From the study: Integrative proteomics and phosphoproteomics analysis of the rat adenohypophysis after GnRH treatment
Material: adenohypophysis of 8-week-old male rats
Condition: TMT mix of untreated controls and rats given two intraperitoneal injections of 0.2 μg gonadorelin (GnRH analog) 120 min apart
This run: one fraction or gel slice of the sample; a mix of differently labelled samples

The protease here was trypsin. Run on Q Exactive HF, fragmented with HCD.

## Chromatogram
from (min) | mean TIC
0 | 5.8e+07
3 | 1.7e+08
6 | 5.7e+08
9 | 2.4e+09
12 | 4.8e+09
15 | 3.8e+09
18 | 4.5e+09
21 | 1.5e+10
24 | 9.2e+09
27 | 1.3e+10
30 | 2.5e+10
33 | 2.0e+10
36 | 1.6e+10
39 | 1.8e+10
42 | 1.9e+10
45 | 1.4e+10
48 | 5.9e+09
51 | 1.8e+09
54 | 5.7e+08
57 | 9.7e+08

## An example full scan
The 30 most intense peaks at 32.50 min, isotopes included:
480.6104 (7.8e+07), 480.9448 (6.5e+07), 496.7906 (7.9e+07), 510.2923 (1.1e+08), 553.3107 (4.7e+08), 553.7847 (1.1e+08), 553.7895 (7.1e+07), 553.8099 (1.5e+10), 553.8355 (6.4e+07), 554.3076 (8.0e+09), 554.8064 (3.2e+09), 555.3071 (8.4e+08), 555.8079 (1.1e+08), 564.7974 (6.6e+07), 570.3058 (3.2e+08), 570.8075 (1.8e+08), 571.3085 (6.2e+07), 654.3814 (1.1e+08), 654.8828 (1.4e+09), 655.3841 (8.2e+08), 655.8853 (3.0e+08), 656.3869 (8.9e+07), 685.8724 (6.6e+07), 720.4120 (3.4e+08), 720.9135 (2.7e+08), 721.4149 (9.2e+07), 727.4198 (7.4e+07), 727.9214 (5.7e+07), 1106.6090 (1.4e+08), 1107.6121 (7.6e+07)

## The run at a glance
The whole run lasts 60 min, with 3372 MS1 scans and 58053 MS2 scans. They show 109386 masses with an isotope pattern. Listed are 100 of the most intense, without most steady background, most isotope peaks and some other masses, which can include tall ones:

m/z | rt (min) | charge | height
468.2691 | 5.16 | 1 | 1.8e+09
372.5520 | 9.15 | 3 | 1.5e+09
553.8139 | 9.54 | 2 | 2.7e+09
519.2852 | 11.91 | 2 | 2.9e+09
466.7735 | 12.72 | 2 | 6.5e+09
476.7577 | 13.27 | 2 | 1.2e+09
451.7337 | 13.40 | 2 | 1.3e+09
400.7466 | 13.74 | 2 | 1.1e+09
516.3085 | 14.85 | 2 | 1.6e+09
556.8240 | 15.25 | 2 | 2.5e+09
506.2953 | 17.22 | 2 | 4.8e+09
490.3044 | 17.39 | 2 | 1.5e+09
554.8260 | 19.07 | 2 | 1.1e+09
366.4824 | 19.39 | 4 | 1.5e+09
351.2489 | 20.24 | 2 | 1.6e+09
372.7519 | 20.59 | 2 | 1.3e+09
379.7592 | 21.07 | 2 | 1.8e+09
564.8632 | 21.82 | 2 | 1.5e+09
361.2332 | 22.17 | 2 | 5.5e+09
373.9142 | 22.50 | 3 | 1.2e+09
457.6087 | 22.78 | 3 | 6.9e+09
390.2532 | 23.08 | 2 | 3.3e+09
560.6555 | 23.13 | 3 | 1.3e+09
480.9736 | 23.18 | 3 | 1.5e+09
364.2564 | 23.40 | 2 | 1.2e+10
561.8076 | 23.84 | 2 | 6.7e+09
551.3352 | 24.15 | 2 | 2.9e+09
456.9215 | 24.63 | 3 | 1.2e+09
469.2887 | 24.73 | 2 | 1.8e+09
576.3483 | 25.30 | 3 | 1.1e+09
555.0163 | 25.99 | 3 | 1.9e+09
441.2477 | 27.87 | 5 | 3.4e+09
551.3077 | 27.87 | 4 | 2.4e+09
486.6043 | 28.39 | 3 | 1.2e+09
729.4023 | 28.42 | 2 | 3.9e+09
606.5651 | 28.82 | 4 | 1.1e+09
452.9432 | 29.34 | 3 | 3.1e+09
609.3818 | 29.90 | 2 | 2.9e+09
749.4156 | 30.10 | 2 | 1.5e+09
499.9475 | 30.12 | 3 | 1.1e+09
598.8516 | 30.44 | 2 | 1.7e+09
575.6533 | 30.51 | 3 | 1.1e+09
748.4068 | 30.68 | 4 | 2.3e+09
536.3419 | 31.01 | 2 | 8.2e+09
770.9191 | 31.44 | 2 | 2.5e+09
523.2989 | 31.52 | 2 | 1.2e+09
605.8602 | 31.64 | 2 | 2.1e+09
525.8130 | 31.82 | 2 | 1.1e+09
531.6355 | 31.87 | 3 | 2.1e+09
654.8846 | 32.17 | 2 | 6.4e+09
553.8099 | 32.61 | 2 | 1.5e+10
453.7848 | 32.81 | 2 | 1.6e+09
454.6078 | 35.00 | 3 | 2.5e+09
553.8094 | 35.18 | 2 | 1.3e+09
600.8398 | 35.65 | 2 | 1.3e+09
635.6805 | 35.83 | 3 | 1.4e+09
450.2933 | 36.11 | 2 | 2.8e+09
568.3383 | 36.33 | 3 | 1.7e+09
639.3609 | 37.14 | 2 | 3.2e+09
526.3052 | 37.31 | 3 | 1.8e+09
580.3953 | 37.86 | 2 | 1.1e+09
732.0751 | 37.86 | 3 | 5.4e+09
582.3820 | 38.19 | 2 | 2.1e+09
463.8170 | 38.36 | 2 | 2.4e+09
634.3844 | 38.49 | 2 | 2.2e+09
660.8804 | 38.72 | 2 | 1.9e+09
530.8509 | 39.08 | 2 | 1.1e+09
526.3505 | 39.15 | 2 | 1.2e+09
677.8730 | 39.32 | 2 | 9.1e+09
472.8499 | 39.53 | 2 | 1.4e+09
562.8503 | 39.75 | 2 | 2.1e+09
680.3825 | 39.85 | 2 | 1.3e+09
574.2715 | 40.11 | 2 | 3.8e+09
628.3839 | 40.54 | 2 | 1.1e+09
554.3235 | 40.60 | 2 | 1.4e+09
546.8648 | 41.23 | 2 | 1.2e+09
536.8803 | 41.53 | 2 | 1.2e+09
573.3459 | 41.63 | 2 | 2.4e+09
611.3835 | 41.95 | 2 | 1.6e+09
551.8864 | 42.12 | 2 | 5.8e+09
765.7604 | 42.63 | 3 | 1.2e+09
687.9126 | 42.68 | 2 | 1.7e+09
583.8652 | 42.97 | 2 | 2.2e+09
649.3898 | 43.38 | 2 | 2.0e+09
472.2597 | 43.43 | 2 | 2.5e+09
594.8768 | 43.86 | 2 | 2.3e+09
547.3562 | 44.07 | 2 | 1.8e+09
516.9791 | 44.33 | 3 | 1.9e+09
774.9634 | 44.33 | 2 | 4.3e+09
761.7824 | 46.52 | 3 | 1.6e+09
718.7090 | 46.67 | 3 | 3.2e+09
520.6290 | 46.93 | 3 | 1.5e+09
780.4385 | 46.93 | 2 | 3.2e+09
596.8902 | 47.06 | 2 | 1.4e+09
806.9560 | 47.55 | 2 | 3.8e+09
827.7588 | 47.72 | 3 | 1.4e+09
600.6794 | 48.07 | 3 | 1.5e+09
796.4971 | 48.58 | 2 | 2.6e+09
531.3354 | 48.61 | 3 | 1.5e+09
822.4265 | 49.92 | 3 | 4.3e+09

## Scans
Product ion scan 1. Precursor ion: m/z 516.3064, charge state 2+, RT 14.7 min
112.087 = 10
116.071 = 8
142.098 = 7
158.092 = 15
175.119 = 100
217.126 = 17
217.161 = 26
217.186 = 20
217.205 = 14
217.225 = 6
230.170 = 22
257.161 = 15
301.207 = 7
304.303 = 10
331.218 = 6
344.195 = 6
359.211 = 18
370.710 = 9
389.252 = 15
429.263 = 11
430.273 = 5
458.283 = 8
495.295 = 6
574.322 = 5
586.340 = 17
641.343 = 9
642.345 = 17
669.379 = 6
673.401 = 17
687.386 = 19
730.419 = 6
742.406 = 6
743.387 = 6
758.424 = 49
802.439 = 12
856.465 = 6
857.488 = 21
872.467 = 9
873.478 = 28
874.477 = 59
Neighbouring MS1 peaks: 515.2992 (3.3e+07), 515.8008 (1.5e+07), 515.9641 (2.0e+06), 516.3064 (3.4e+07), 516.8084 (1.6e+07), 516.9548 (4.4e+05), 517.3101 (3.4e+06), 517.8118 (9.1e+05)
Fragment assignments: 175.119 [y1 +R], 574.322 [y5], 673.401 [y6 +V], 359.211 [b1 +[+229.1629]-E], 458.283 [b2 +V], 586.340 [b3 +Q], 687.386 [b4 +T], 758.424 [b5 +A], 857.488 [b6 +V], 158.092 [y1-NH3], 257.161 [y2-NH3], 669.379 [b4-H2O], 331.218 [a1], 112.087 [immonium R-NH3], 230.170 [whole tag]
Shortlist:
1) [+229.1629]-EVQTAVR, confident, 99%
Protein: a variant or close relative of Core Histone H2A/H2B/H3 domain-containing protein (A0ABK0LRD2)

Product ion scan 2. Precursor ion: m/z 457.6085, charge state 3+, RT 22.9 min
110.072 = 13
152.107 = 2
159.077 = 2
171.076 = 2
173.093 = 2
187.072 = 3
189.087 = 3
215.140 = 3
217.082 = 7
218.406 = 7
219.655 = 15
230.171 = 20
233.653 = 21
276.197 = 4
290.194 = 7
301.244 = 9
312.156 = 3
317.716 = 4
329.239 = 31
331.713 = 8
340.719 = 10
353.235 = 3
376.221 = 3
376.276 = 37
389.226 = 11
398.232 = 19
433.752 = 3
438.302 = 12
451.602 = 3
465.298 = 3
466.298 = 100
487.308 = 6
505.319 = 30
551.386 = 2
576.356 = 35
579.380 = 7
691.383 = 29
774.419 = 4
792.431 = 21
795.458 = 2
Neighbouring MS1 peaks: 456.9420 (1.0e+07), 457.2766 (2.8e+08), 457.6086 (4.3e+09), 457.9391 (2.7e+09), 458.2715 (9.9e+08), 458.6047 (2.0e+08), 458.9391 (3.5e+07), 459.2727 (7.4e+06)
Fragment assignments: 376.276 [y1 +K[+229.1629]], 505.319 [y2 +E], 576.356 [y3 +A], 691.383 [y4 +D], 792.431 [y5 +T], 329.239 [b1 +[+229.1629]-V], 466.298 [b2 +H], 233.653 [b2^2], 579.380 [b3 +L], 290.194 [b3^2], 340.719 [b4^2 +T], 795.458 [b5 +D], 398.232 [b5^2], 433.752 [b6^2 +A], 487.308 [y2-H2O], 774.419 [y5-H2O], 331.713 [b4-H2O^2], 389.226 [b5-H2O^2], 301.244 [a1], 438.302 [a2], 551.386 [a3], 451.602 [p-H2O^3], 159.077 [internal-DA-CO], 187.072 [internal-DA], 189.087 [internal-TD-CO], 215.140 [internal-LT], 217.082 [internal-TD], 110.072 [immonium H], 230.171 [whole tag]
Shortlist:
1) [+229.1629]-VHLTDAEK[+229.1629], confident, 99%
Protein: Hemoglobin subunit beta-1 (Hbb, P02091) (or a close relative)

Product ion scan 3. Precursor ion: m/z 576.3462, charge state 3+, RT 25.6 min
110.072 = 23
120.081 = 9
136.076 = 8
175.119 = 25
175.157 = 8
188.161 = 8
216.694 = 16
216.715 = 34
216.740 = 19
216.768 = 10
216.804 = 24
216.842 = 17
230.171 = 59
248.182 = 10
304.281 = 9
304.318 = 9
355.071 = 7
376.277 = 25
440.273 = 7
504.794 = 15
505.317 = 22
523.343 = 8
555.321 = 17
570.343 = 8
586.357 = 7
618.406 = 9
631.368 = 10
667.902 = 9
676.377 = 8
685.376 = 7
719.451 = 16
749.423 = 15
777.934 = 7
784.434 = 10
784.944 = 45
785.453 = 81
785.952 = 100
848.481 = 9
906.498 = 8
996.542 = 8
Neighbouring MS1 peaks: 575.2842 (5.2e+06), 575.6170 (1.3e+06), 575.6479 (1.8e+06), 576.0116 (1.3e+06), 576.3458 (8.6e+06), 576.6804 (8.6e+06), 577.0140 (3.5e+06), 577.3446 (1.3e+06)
Fragment assignments: 376.277 [y1 +K[+229.1629]], 505.317 [y2 +E], 618.406 [y3 +I], 719.451 [y4 +T], 848.481 [y5 +E], 667.902 [y7^2 +K[+229.1629]E], 440.273 [b3^2 +[+229.1629]-YK[+229.1629]E], 504.794 [b4^2 +E], 555.321 [b5^2 +T], 676.377 [b7^2 +IE], 570.343 [p-H2O^3], 136.076 [immonium Y], 230.171 [whole tag]
Shortlist:
1) [+229.1629]-YK[+229.1629]EETIEK[+229.1629], confident, 99%
Protein: Large ribosomal subunit protein uL24 (Rpl26, P12749)

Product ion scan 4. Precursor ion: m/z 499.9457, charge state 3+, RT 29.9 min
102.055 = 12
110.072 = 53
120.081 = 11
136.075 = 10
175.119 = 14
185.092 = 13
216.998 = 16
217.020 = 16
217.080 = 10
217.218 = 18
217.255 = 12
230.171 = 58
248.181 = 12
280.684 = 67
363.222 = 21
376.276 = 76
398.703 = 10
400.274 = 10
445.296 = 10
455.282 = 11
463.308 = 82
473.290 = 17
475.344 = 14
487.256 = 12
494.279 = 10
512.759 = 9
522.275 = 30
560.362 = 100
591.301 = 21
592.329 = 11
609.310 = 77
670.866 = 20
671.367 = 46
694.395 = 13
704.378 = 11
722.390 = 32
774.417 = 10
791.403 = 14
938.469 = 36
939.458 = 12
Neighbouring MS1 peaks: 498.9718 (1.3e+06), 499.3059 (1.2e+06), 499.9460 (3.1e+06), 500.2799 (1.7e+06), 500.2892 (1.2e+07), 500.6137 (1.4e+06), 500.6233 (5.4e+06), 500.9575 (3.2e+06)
Fragment assignments: 376.276 [y1 +K[+229.1629]], 463.308 [y2 +S], 560.362 [y3 +P], 280.684 [y3^2], 522.275 [b2 +[+229.1629]-YE], 609.310 [b3 +S], 722.390 [b4 +L], 938.469 [b6 +TD], 445.296 [y2-H2O], 591.301 [b3-H2O], 704.378 [b4-H2O], 494.279 [a2], 694.395 [a4], 185.092 [internal-PS], 217.080 [internal-ES], 102.055 [immonium E], 136.075 [immonium Y], 230.171 [whole tag]
Shortlist:
1) [+229.1629]-YESLTDPSK[+229.1629], confident, 99%
Protein: Heat shock protein HSP 90-beta (Hsp90ab1, P34058) (or a close relative)

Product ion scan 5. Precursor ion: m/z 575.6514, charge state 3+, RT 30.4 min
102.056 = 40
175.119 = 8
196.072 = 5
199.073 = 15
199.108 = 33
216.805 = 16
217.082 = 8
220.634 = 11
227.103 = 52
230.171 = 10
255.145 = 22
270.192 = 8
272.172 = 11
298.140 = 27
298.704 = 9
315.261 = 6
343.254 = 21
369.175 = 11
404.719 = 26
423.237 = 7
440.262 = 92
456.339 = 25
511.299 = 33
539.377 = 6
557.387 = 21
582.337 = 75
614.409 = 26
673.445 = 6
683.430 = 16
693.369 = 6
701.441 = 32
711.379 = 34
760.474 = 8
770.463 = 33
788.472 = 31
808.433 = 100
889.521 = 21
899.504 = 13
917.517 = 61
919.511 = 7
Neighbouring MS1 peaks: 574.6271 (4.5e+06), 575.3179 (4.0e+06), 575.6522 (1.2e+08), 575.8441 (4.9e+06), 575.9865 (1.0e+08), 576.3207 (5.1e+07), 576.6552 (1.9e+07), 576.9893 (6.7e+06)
Fragment assignments: 175.119 [y1 +R], 272.172 [y2 +P], 440.262 [y4 +PA], 220.634 [y4^2], 511.299 [y5 +A], 582.337 [y6 +A], 711.379 [y7 +E], 808.433 [y8 +P], 404.719 [y8^2], 343.254 [b1 +[+229.1629]-I], 456.339 [b2 +L], 557.387 [b3 +T], 614.409 [b4 +G], 701.441 [b5 +S], 788.472 [b6 +S], 917.517 [b7 +E], 255.145 [y2-NH3], 423.237 [y4-NH3], 693.369 [y7-H2O], 539.377 [b3-H2O], 683.430 [b5-H2O], 770.463 [b6-H2O], 899.504 [b7-H2O], 315.261 [a1], 673.445 [a5], 760.474 [a6], 889.521 [a7], 199.073 [internal-SE-H2O], 199.108 [internal-EP-CO], 217.082 [internal-SE], 227.103 [internal-EP], 298.140 [internal-PEA], 369.175 [internal-PEAA], 102.056 [immonium E], 230.171 [whole tag]
Shortlist:
1) [+229.1629]-ILTGSSEPEAAPAPR, confident, 99%
Protein: ProSAAS (Pcsk1n, Q9QXU9)

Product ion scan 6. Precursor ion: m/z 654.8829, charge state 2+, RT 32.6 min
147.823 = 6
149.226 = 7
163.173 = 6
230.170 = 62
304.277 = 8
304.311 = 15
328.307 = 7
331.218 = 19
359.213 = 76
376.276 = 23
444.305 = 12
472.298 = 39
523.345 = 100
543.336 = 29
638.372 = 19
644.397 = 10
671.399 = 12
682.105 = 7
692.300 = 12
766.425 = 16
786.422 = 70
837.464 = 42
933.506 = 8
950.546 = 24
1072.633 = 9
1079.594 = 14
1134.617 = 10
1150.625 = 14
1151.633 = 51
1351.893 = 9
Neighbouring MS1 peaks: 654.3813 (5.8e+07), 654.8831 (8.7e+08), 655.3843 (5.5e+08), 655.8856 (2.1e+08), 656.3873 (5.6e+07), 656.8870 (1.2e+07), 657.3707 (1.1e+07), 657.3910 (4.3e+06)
Fragment assignments: 376.276 [y1 +K[+229.1629]], 523.345 [y2 +F], 638.372 [y3 +D], 766.425 [y4 +Q], 837.464 [y5 +A], 950.546 [y6 +I], 359.213 [b1 +[+229.1629]-E], 472.298 [b2 +I], 543.336 [b3 +A], 671.399 [b4 +Q], 786.422 [b5 +D], 331.218 [a1], 444.305 [a2], 230.170 [whole tag]
Shortlist:
1) [+229.1629]-EIAQDFK[+229.1629], confident, 99%
Protein: Histone H3.1 (Q6LED0) (or a close relative)

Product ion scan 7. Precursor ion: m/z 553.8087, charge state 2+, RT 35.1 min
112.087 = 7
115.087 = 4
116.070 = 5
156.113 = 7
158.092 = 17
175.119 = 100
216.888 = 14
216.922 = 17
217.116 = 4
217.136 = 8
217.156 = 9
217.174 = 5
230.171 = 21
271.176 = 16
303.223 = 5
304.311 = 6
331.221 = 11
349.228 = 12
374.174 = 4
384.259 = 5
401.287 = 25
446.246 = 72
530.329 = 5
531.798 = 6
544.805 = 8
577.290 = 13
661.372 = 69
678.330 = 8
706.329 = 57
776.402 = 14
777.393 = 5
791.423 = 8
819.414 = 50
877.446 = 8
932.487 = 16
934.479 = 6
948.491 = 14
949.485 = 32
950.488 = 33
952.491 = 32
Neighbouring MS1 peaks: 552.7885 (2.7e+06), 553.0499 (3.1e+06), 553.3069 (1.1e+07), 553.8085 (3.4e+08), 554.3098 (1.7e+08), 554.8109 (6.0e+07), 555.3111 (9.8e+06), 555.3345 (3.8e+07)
Fragment assignments: 175.119 [y1 +R], 401.287 [y3 +LL], 530.329 [y4 +E], 661.372 [y5 +M], 776.402 [y6 +D], 331.221 [b1 +[+229.1629]-T], 446.246 [b2 +D], 577.290 [b3 +M], 706.329 [b4 +E], 819.414 [b5 +L], 158.092 [y1-NH3], 271.176 [y2-NH3], 384.259 [y3-NH3], 303.223 [a1], 678.330 [a4], 791.423 [a5], 544.805 [p-H2O^2], 374.174 [internal-MEL], 112.087 [immonium R-NH3], 230.171 [whole tag]
Shortlist:
1) [+229.1629]-TDMELLR, confident, 99%
Protein: Somatotropin (Gh1, P01244)

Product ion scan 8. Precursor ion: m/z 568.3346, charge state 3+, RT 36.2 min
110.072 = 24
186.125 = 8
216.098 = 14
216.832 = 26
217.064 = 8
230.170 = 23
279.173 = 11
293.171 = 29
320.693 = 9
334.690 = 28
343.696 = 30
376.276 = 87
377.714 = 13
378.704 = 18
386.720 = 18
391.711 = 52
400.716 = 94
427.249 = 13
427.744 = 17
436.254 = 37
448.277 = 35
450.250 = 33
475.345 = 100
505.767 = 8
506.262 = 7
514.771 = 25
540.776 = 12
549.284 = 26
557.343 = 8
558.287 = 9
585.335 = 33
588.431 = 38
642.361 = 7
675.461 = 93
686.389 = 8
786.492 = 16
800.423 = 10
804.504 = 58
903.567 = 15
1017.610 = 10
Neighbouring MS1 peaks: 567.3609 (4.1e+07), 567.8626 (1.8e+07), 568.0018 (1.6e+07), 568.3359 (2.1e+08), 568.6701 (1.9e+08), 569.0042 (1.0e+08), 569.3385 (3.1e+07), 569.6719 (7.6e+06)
Fragment assignments: 376.276 [y1 +K[+229.1629]], 475.345 [y2 +V], 588.431 [y3 +L], 675.461 [y4 +S], 804.504 [y5 +E], 903.567 [y6 +V], 1017.610 [y7 +N], 448.277 [b2 +[+229.1629]-FA], 585.335 [b3 +H], 293.171 [b3^2], 686.389 [b4 +T], 343.696 [b4^2], 800.423 [b5 +N], 400.716 [b5^2], 450.250 [b6^2 +V], 514.771 [b7^2 +E], 558.287 [b8^2 +S], 786.492 [y5-H2O], 334.690 [b4-H2O^2], 391.711 [b5-H2O^2], 505.767 [b7-H2O^2], 506.262 [b7-NH3^2], 549.284 [b8-H2O^2], 557.343 [a3], 216.098 [internal-TN], 110.072 [immonium H], 230.170 [whole tag]
Shortlist:
1) [+229.1629]-FAHTNVESLVK[+229.1629], confident, 99%
Protein: Protein disulfide-isomerase A3 (Pdia3, P11598)

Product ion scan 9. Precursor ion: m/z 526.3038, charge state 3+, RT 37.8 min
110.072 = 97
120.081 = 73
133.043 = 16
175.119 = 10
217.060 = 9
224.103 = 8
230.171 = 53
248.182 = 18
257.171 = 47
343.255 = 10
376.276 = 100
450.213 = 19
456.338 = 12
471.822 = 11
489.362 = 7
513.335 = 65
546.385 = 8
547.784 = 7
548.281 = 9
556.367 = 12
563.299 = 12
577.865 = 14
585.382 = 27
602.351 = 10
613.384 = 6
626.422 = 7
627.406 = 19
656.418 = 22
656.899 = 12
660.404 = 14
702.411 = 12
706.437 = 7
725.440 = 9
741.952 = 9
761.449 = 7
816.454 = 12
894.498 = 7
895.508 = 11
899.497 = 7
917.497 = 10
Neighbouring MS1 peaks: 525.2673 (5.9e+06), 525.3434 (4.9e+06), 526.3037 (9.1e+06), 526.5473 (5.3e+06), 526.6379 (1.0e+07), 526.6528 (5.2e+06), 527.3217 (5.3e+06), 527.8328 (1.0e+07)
Fragment assignments: 376.276 [y1 +K[+229.1629]], 513.335 [y2 +H], 257.171 [y2^2], 660.404 [y3 +F], 761.449 [y4 +T], 343.255 [b1 +[+229.1629]-L], 456.338 [b2 +L], 585.382 [b3 +E], 656.418 [b4 +A], 816.454 [b5 +C[+57.0215]], 917.497 [b6 +T], 110.072 [immonium H], 120.081 [immonium F], 133.043 [immonium C(cam)], 230.171 [whole tag]
Shortlist:
1) [+229.1629]-LLEAC[+57.0215]TFHK[+229.1629], confident, 99%
Protein: Serotransferrin (Tf, P12346)

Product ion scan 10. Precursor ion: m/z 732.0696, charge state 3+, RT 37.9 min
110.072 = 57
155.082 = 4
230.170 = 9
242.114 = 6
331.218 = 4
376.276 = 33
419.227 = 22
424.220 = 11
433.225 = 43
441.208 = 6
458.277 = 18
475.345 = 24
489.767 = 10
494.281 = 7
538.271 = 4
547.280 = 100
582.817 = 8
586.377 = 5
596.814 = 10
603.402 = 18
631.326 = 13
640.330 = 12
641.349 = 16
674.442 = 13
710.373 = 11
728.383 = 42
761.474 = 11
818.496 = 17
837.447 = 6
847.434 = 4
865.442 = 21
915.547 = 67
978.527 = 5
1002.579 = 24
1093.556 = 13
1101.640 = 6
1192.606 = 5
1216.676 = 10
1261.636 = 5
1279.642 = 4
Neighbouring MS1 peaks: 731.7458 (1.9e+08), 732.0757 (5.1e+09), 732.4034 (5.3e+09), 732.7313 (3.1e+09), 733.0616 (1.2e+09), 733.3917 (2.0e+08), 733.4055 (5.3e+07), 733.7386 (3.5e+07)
Fragment assignments: 376.276 [y1 +K[+229.1629]], 475.345 [y2 +V], 603.402 [y3 +Q], 674.442 [y4 +A], 761.474 [y5 +S], 818.496 [y6 +G], 915.547 [y7 +P], 458.277 [y7^2], 1002.579 [y8 +S], 1101.640 [y9 +V], 1216.676 [y10 +D], 331.218 [b1 +[+229.1629]-T], 494.281 [b2 +Y], 641.349 [b3 +F], 728.383 [b4 +S], 865.442 [b5 +H], 433.225 [b5^2], 978.527 [b6 +I], 489.767 [b6^2], 1093.556 [b7 +D], 547.280 [b7^2], 596.814 [b8^2 +V], 1279.642 [b9 +S], 640.330 [b9^2], 586.377 [y3-NH3], 710.373 [b4-H2O], 847.434 [b5-H2O], 424.220 [b5-H2O^2], 538.271 [b7-H2O^2], 1261.636 [b9-H2O], 631.326 [b9-H2O^2], 837.447 [a5], 155.082 [internal-PG], 242.114 [internal-SPG], 441.208 [internal-PGSAQ], 110.072 [immonium H], 230.170 [whole tag]
Shortlist:
1) [+229.1629]-TYFSHIDVSPGSAQVK[+229.1629], confident, 99%
Protein: Hemoglobin subunit alpha-1/2 (Hba1, P01946) (or a close relative)

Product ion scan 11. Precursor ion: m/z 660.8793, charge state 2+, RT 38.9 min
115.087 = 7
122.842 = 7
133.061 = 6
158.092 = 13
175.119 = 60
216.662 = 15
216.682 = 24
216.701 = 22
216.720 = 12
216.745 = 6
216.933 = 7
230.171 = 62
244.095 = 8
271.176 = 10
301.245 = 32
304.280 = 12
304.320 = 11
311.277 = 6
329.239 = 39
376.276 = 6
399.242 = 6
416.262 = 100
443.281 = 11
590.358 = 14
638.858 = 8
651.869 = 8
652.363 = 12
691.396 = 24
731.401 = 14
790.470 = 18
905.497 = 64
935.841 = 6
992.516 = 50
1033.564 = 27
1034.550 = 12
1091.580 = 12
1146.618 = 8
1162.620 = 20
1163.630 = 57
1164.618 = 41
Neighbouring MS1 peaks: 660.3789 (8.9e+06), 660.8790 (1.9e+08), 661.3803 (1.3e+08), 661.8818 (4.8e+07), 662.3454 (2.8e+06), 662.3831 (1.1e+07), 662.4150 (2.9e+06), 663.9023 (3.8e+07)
Fragment assignments: 175.119 [y1 +R], 416.262 [y3 +QI], 731.401 [y6 +TVD], 992.516 [y8 +NF], 329.239 [b1 +[+229.1629]-V], 443.281 [b2 +N], 590.358 [b3 +F], 691.396 [b4 +T], 790.470 [b5 +V], 905.497 [b6 +D], 1033.564 [b7 +Q], 1146.618 [b8 +I], 158.092 [y1-NH3], 271.176 [y2-NH3], 399.242 [y3-NH3], 301.245 [a1], 651.869 [p-H2O^2], 652.363 [p-NH3^2], 244.095 [internal-DQ], 230.171 [whole tag]
Shortlist:
1) [+229.1629]-VNFTVDQIR, confident, 99%
Protein: Elongation factor 2 (Eef2, P05197)

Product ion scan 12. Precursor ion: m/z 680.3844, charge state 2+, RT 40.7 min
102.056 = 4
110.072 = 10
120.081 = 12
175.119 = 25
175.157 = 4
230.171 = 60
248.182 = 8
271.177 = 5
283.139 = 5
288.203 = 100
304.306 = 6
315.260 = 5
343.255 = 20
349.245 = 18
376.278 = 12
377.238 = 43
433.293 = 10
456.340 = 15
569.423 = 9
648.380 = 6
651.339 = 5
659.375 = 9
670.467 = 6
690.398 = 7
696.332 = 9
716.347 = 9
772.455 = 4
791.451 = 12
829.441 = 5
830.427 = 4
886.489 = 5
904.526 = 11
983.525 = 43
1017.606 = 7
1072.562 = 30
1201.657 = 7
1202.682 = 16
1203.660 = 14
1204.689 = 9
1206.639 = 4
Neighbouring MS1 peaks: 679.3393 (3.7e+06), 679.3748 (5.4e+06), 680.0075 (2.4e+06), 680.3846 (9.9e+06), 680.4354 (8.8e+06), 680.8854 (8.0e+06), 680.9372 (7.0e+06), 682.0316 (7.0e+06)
Fragment assignments: 175.119 [y1 +R], 288.203 [y2 +L], 983.525 [y9], 377.238 [b1 +[+229.1629]-F], 659.375 [b4 +PGQ], 772.455 [b5 +L], 1072.562 [b8 +NAD], 271.177 [y2-NH3], 349.245 [a1], 283.139 [internal-PGQ], 120.081 [immonium F], 230.171 [whole tag]
Shortlist:
1) [+229.1629]-FPGQLNADLR, confident, 99%
Protein: Tubulin beta-4B chain (Tubb4b, Q6P9T8) (or a close relative)

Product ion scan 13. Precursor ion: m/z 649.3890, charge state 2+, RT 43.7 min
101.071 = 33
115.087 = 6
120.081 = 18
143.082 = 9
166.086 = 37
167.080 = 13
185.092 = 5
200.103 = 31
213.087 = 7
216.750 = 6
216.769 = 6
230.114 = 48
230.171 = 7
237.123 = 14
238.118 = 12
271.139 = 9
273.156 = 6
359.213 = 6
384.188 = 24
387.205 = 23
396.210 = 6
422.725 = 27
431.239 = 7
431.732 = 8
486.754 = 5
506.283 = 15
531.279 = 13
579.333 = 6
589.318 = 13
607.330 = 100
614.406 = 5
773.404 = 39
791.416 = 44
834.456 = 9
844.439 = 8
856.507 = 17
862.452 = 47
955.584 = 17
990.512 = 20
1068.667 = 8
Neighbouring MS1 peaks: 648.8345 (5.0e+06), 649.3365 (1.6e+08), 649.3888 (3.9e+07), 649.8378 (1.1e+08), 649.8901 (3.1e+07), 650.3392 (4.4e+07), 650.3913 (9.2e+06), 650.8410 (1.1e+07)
Fragment assignments: 230.114 [y2 +PN], 614.406 [b4], 856.507 [b7 +QGG], 955.584 [b8 +V], 1068.667 [b9 +L], 213.087 [y2-NH3], 101.071 [immonium Q], 230.171 [whole tag]
Shortlist:
1) [+229.1629]-VTIAQGGVLPN, leaning, 70%
Protein: Histone H2A (H2ax, A0ABK0LP06) (or a close relative), if the peptide is right

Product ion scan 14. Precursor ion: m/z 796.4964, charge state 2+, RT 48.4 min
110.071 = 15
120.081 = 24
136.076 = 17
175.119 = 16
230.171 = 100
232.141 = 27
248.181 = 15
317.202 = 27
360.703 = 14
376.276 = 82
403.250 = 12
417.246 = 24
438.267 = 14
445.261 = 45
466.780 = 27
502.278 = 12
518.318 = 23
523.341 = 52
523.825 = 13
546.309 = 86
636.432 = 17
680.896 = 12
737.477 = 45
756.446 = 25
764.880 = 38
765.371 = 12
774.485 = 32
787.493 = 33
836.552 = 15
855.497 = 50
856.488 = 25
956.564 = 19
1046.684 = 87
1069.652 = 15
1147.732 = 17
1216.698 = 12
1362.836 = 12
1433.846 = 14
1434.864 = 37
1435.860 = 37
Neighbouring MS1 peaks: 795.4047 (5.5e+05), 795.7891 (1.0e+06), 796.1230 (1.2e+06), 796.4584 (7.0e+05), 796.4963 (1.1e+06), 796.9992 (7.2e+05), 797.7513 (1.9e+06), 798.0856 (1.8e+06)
Fragment assignments: 376.276 [y1 +K[+229.1629]], 523.341 [y2 +F], 636.432 [y3 +L], 737.477 [y4 +T], 836.552 [y5 +V], 1046.684 [y7 +PL], 1147.732 [y8 +T], 317.202 [b1 +[+229.1629]-S], 445.261 [b2 +Q], 546.309 [b3 +T], 756.446 [b5 +PL], 956.564 [b7 +VT], 1069.652 [b8 +L], 518.318 [a3], 787.493 [p-H2O^2], 120.081 [immonium F], 230.171 [whole tag]
Shortlist:
1) [+229.1629]-SQTPLVTLFK[+229.1629], confident, 99%
Protein: Pro-opiomelanocortin (Pomc, P01194)

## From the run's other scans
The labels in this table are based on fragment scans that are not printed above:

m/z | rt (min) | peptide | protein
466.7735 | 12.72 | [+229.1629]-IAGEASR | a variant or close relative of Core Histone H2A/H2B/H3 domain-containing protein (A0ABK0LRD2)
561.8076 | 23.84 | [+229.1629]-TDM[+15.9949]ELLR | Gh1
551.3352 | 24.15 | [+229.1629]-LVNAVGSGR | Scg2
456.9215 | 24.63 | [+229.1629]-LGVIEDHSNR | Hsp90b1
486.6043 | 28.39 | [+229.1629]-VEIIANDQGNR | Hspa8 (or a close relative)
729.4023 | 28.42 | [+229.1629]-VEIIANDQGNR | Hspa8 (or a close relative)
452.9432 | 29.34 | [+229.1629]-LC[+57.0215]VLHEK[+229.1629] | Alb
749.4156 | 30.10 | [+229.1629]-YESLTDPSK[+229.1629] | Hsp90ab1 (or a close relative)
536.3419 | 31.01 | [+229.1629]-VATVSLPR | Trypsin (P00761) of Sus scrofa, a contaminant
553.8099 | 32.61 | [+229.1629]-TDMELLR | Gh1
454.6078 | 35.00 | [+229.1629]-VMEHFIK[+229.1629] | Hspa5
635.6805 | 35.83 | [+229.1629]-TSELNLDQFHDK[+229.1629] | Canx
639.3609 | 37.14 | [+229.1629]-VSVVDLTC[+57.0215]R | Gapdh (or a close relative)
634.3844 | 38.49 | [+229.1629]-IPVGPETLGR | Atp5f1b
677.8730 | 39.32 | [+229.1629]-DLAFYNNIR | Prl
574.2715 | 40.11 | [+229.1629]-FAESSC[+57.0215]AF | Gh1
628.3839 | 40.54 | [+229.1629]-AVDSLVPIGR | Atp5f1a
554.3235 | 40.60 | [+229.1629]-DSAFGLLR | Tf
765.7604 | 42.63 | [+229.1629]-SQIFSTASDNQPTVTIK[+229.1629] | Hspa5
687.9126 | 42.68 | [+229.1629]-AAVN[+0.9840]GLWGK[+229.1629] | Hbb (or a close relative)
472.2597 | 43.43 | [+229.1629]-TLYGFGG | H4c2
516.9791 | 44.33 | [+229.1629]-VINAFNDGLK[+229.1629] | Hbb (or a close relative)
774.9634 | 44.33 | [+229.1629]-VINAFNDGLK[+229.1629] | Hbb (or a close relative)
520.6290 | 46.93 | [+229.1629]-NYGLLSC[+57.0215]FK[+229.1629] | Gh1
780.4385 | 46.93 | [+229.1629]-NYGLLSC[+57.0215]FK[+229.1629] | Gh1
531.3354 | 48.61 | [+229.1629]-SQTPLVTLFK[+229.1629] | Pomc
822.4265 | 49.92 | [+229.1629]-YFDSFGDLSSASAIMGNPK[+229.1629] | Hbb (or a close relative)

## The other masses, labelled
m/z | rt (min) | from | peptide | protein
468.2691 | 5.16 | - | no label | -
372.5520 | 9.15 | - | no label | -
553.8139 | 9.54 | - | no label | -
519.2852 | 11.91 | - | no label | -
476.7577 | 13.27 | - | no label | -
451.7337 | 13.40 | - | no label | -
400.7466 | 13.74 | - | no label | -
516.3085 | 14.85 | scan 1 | [+229.1629]-EVQTAVR | a variant or close relative of Core Histone H2A/H2B/H3 domain-containing protein (A0ABK0LRD2)
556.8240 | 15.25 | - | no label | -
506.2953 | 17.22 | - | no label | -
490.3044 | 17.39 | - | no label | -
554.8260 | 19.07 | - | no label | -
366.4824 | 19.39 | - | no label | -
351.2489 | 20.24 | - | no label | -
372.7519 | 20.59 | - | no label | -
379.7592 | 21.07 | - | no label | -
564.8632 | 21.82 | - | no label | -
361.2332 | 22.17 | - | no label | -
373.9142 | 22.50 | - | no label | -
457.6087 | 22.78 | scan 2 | [+229.1629]-VHLTDAEK[+229.1629] | Hbb (or a close relative)
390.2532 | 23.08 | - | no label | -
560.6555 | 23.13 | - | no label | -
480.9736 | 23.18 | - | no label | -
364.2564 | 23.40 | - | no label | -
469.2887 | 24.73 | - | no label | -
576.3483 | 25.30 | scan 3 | [+229.1629]-YK[+229.1629]EETIEK[+229.1629] | Rpl26
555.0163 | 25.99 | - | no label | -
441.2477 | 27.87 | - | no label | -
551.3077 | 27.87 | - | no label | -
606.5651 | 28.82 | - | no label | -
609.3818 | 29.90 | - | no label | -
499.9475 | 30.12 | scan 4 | [+229.1629]-YESLTDPSK[+229.1629] | Hsp90ab1 (or a close relative)
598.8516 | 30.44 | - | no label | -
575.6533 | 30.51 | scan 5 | [+229.1629]-ILTGSSEPEAAPAPR | Pcsk1n
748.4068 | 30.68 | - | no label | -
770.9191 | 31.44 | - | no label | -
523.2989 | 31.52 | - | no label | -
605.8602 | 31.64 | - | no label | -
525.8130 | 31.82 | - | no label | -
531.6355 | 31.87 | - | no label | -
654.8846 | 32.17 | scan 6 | [+229.1629]-EIAQDFK[+229.1629] | Histone H3.1 (Q6LED0) (or a close relative)
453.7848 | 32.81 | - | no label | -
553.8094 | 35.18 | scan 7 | [+229.1629]-TDMELLR | Gh1
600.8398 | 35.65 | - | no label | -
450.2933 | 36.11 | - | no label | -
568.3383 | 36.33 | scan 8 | [+229.1629]-FAHTNVESLVK[+229.1629] | Pdia3
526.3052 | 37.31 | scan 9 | [+229.1629]-LLEAC[+57.0215]TFHK[+229.1629] | Tf
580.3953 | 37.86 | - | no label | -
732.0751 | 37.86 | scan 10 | [+229.1629]-TYFSHIDVSPGSAQVK[+229.1629] | Hba1 (or a close relative)
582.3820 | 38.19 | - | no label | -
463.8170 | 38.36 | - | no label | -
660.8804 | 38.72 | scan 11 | [+229.1629]-VNFTVDQIR | Eef2
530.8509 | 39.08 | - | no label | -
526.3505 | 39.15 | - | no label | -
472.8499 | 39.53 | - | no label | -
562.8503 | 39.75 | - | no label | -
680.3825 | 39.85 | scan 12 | [+229.1629]-FPGQLNADLR | Tubb4b (or a close relative)
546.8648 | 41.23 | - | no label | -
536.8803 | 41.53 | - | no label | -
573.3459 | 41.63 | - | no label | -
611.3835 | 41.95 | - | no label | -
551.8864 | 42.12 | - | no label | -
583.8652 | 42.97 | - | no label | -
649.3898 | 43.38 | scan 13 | [+229.1629]-VTIAQGGVLPN (uncertain) | H2ax (or a close relative), if the peptide is right
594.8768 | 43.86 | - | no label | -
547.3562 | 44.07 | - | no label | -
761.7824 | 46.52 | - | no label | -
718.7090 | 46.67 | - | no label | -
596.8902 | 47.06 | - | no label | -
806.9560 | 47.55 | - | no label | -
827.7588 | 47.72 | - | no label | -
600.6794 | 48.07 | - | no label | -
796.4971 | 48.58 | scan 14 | [+229.1629]-SQTPLVTLFK[+229.1629] | Pomc

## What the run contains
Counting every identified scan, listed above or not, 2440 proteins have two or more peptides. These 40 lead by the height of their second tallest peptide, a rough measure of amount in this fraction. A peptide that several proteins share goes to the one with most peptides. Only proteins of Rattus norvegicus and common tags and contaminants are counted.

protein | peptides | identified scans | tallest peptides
Hemoglobin subunit beta-1 (Hbb, P02091) | 24 | 165 | 6.9e+09 4.3e+09 4.3e+09
Somatotropin (Gh1, P01244) | 19 | 199 | 1.5e+10 3.8e+09 3.2e+09
Albumin (Alb, P02770) | 30 | 113 | 5.1e+09 3.1e+09 7.0e+08
Core Histone H2A/H2B/H3 domain-containing protein (A0ABK0LRD2) | 7 | 19 | 6.5e+09 1.6e+09 2.9e+08
Heat shock protein HSP 90-beta (Hsp90ab1, P34058) | 11 | 31 | 1.5e+09 1.5e+09 5.5e+08
Serotransferrin (Tf, P12346) | 14 | 29 | 1.8e+09 1.4e+09 1.1e+08
Glyceraldehyde-3-phosphate dehydrogenase (Gapdh, P04797) | 14 | 35 | 3.2e+09 1.3e+09 9.0e+08
Endoplasmic reticulum chaperone BiP (Hspa5, P06761) | 15 | 59 | 2.5e+09 1.2e+09 7.4e+08
Protein disulfide-isomerase A3 (Pdia3, P11598) | 15 | 41 | 1.7e+09 9.9e+08 5.4e+08
Secretogranin-2 (Scg2, P10362) | 16 | 42 | 2.9e+09 9.7e+08 6.1e+08
Large ribosomal subunit protein uL24 (Rpl26, P12749) | 3 | 7 | 1.1e+09 9.4e+08 1.3e+07
Endoplasmin (Hsp90b1, Q66HD0) | 8 | 29 | 1.2e+09 8.5e+08 3.8e+08
14-3-3 protein epsilon (Ywhae, P62260) | 5 | 16 | 2.9e+09 8.5e+08 6.4e+08
Histone H3.1 (Q6LED0) | 3 | 30 | 6.4e+09 7.9e+08 6.3e+05
Prolactin (Prl, P01237) | 15 | 71 | 9.1e+09 7.7e+08 2.2e+08
Transketolase (Tkt, P50137) | 13 | 27 | 8.6e+08 7.4e+08 3.6e+08
Tubulin beta-4B chain (Tubb4b, Q6P9T8) | 17 | 45 | 1.3e+09 6.7e+08 5.5e+08
60 kDa heat shock protein, mitochondrial (Hspd1, P63039) | 8 | 16 | 7.6e+08 6.5e+08 1.2e+08
Large ribosomal subunit protein uL23 (Rpl23a, P62752) | 3 | 9 | 9.0e+08 6.4e+08 3.0e+08
Heat shock cognate 71 kDa protein (Hspa8, P63018) | 12 | 35 | 3.9e+09 6.3e+08 2.9e+08
ATP synthase F(1) complex catalytic subunit beta, mitochondrial (Atp5f1b, P10719) | 10 | 26 | 2.2e+09 6.1e+08 1.8e+08
Protein disulfide-isomerase A6 (Pdia6, Q63081) | 7 | 16 | 8.9e+08 6.0e+08 3.1e+08
Cytochrome c oxidase subunit 5A, mitochondrial (Cox5a, P11240) | 3 | 4 | 5.9e+08 5.7e+08 6.1e+06
Elongation factor 2 (Eef2, P05197) | 13 | 26 | 1.9e+09 5.3e+08 2.9e+08
Protein disulfide-isomerase (P4hb, P04785) | 8 | 15 | 7.1e+08 5.2e+08 4.8e+08
Protein disulfide-isomerase A4 (Pdia4, P38659) | 9 | 14 | 8.2e+08 5.2e+08 3.4e+08
Annexin A5 (Anxa5, P14668) | 5 | 11 | 6.0e+08 5.2e+08 2.0e+07
Aconitate hydratase, mitochondrial (Aco2, Q9ER34) | 13 | 24 | 5.9e+08 5.0e+08 3.5e+08
Alpha-enolase (Eno1, P04764) | 7 | 32 | 6.4e+08 4.8e+08 4.3e+07
Eukaryotic initiation factor 4A-II (Eif4a2, Q5RKI1) | 14 | 23 | 5.4e+08 4.8e+08 1.1e+08
Prelamin-A/C (Lmna, P48679) | 6 | 10 | 5.5e+08 4.7e+08 3.0e+08
Large ribosomal subunit protein uL3 (Rpl3, P21531) | 5 | 9 | 5.7e+08 4.7e+08 5.0e+07
Clathrin heavy chain 1 (Cltc, P11442) | 29 | 51 | 4.8e+08 4.6e+08 2.3e+08
Transmembrane emp24 domain-containing protein 10 (Tmed10, Q63584) | 5 | 8 | 8.4e+08 4.3e+08 1.5e+08
14-3-3 protein eta (Ywhah, P68511) | 2 | 7 | 9.7e+08 4.3e+08
Elongation factor 1-alpha 1 (Eef1a1, P62630) | 9 | 23 | 4.7e+09 4.2e+08 1.4e+07
Trifunctional enzyme subunit alpha, mitochondrial (Hadha, Q64428) | 6 | 14 | 4.5e+08 4.1e+08 3.5e+08
ATP synthase F(1) complex subunit alpha, mitochondrial (Atp5f1a, P15999) | 5 | 10 | 1.1e+09 4.1e+08 9.0e+07
Adenine phosphoribosyltransferase (Aprt, P36972) | 4 | 8 | 4.6e+08 4.1e+08 3.3e+08
Secretogranin-3 (Scg3, P47868) | 9 | 23 | 4.2e+08 3.9e+08 1.7e+08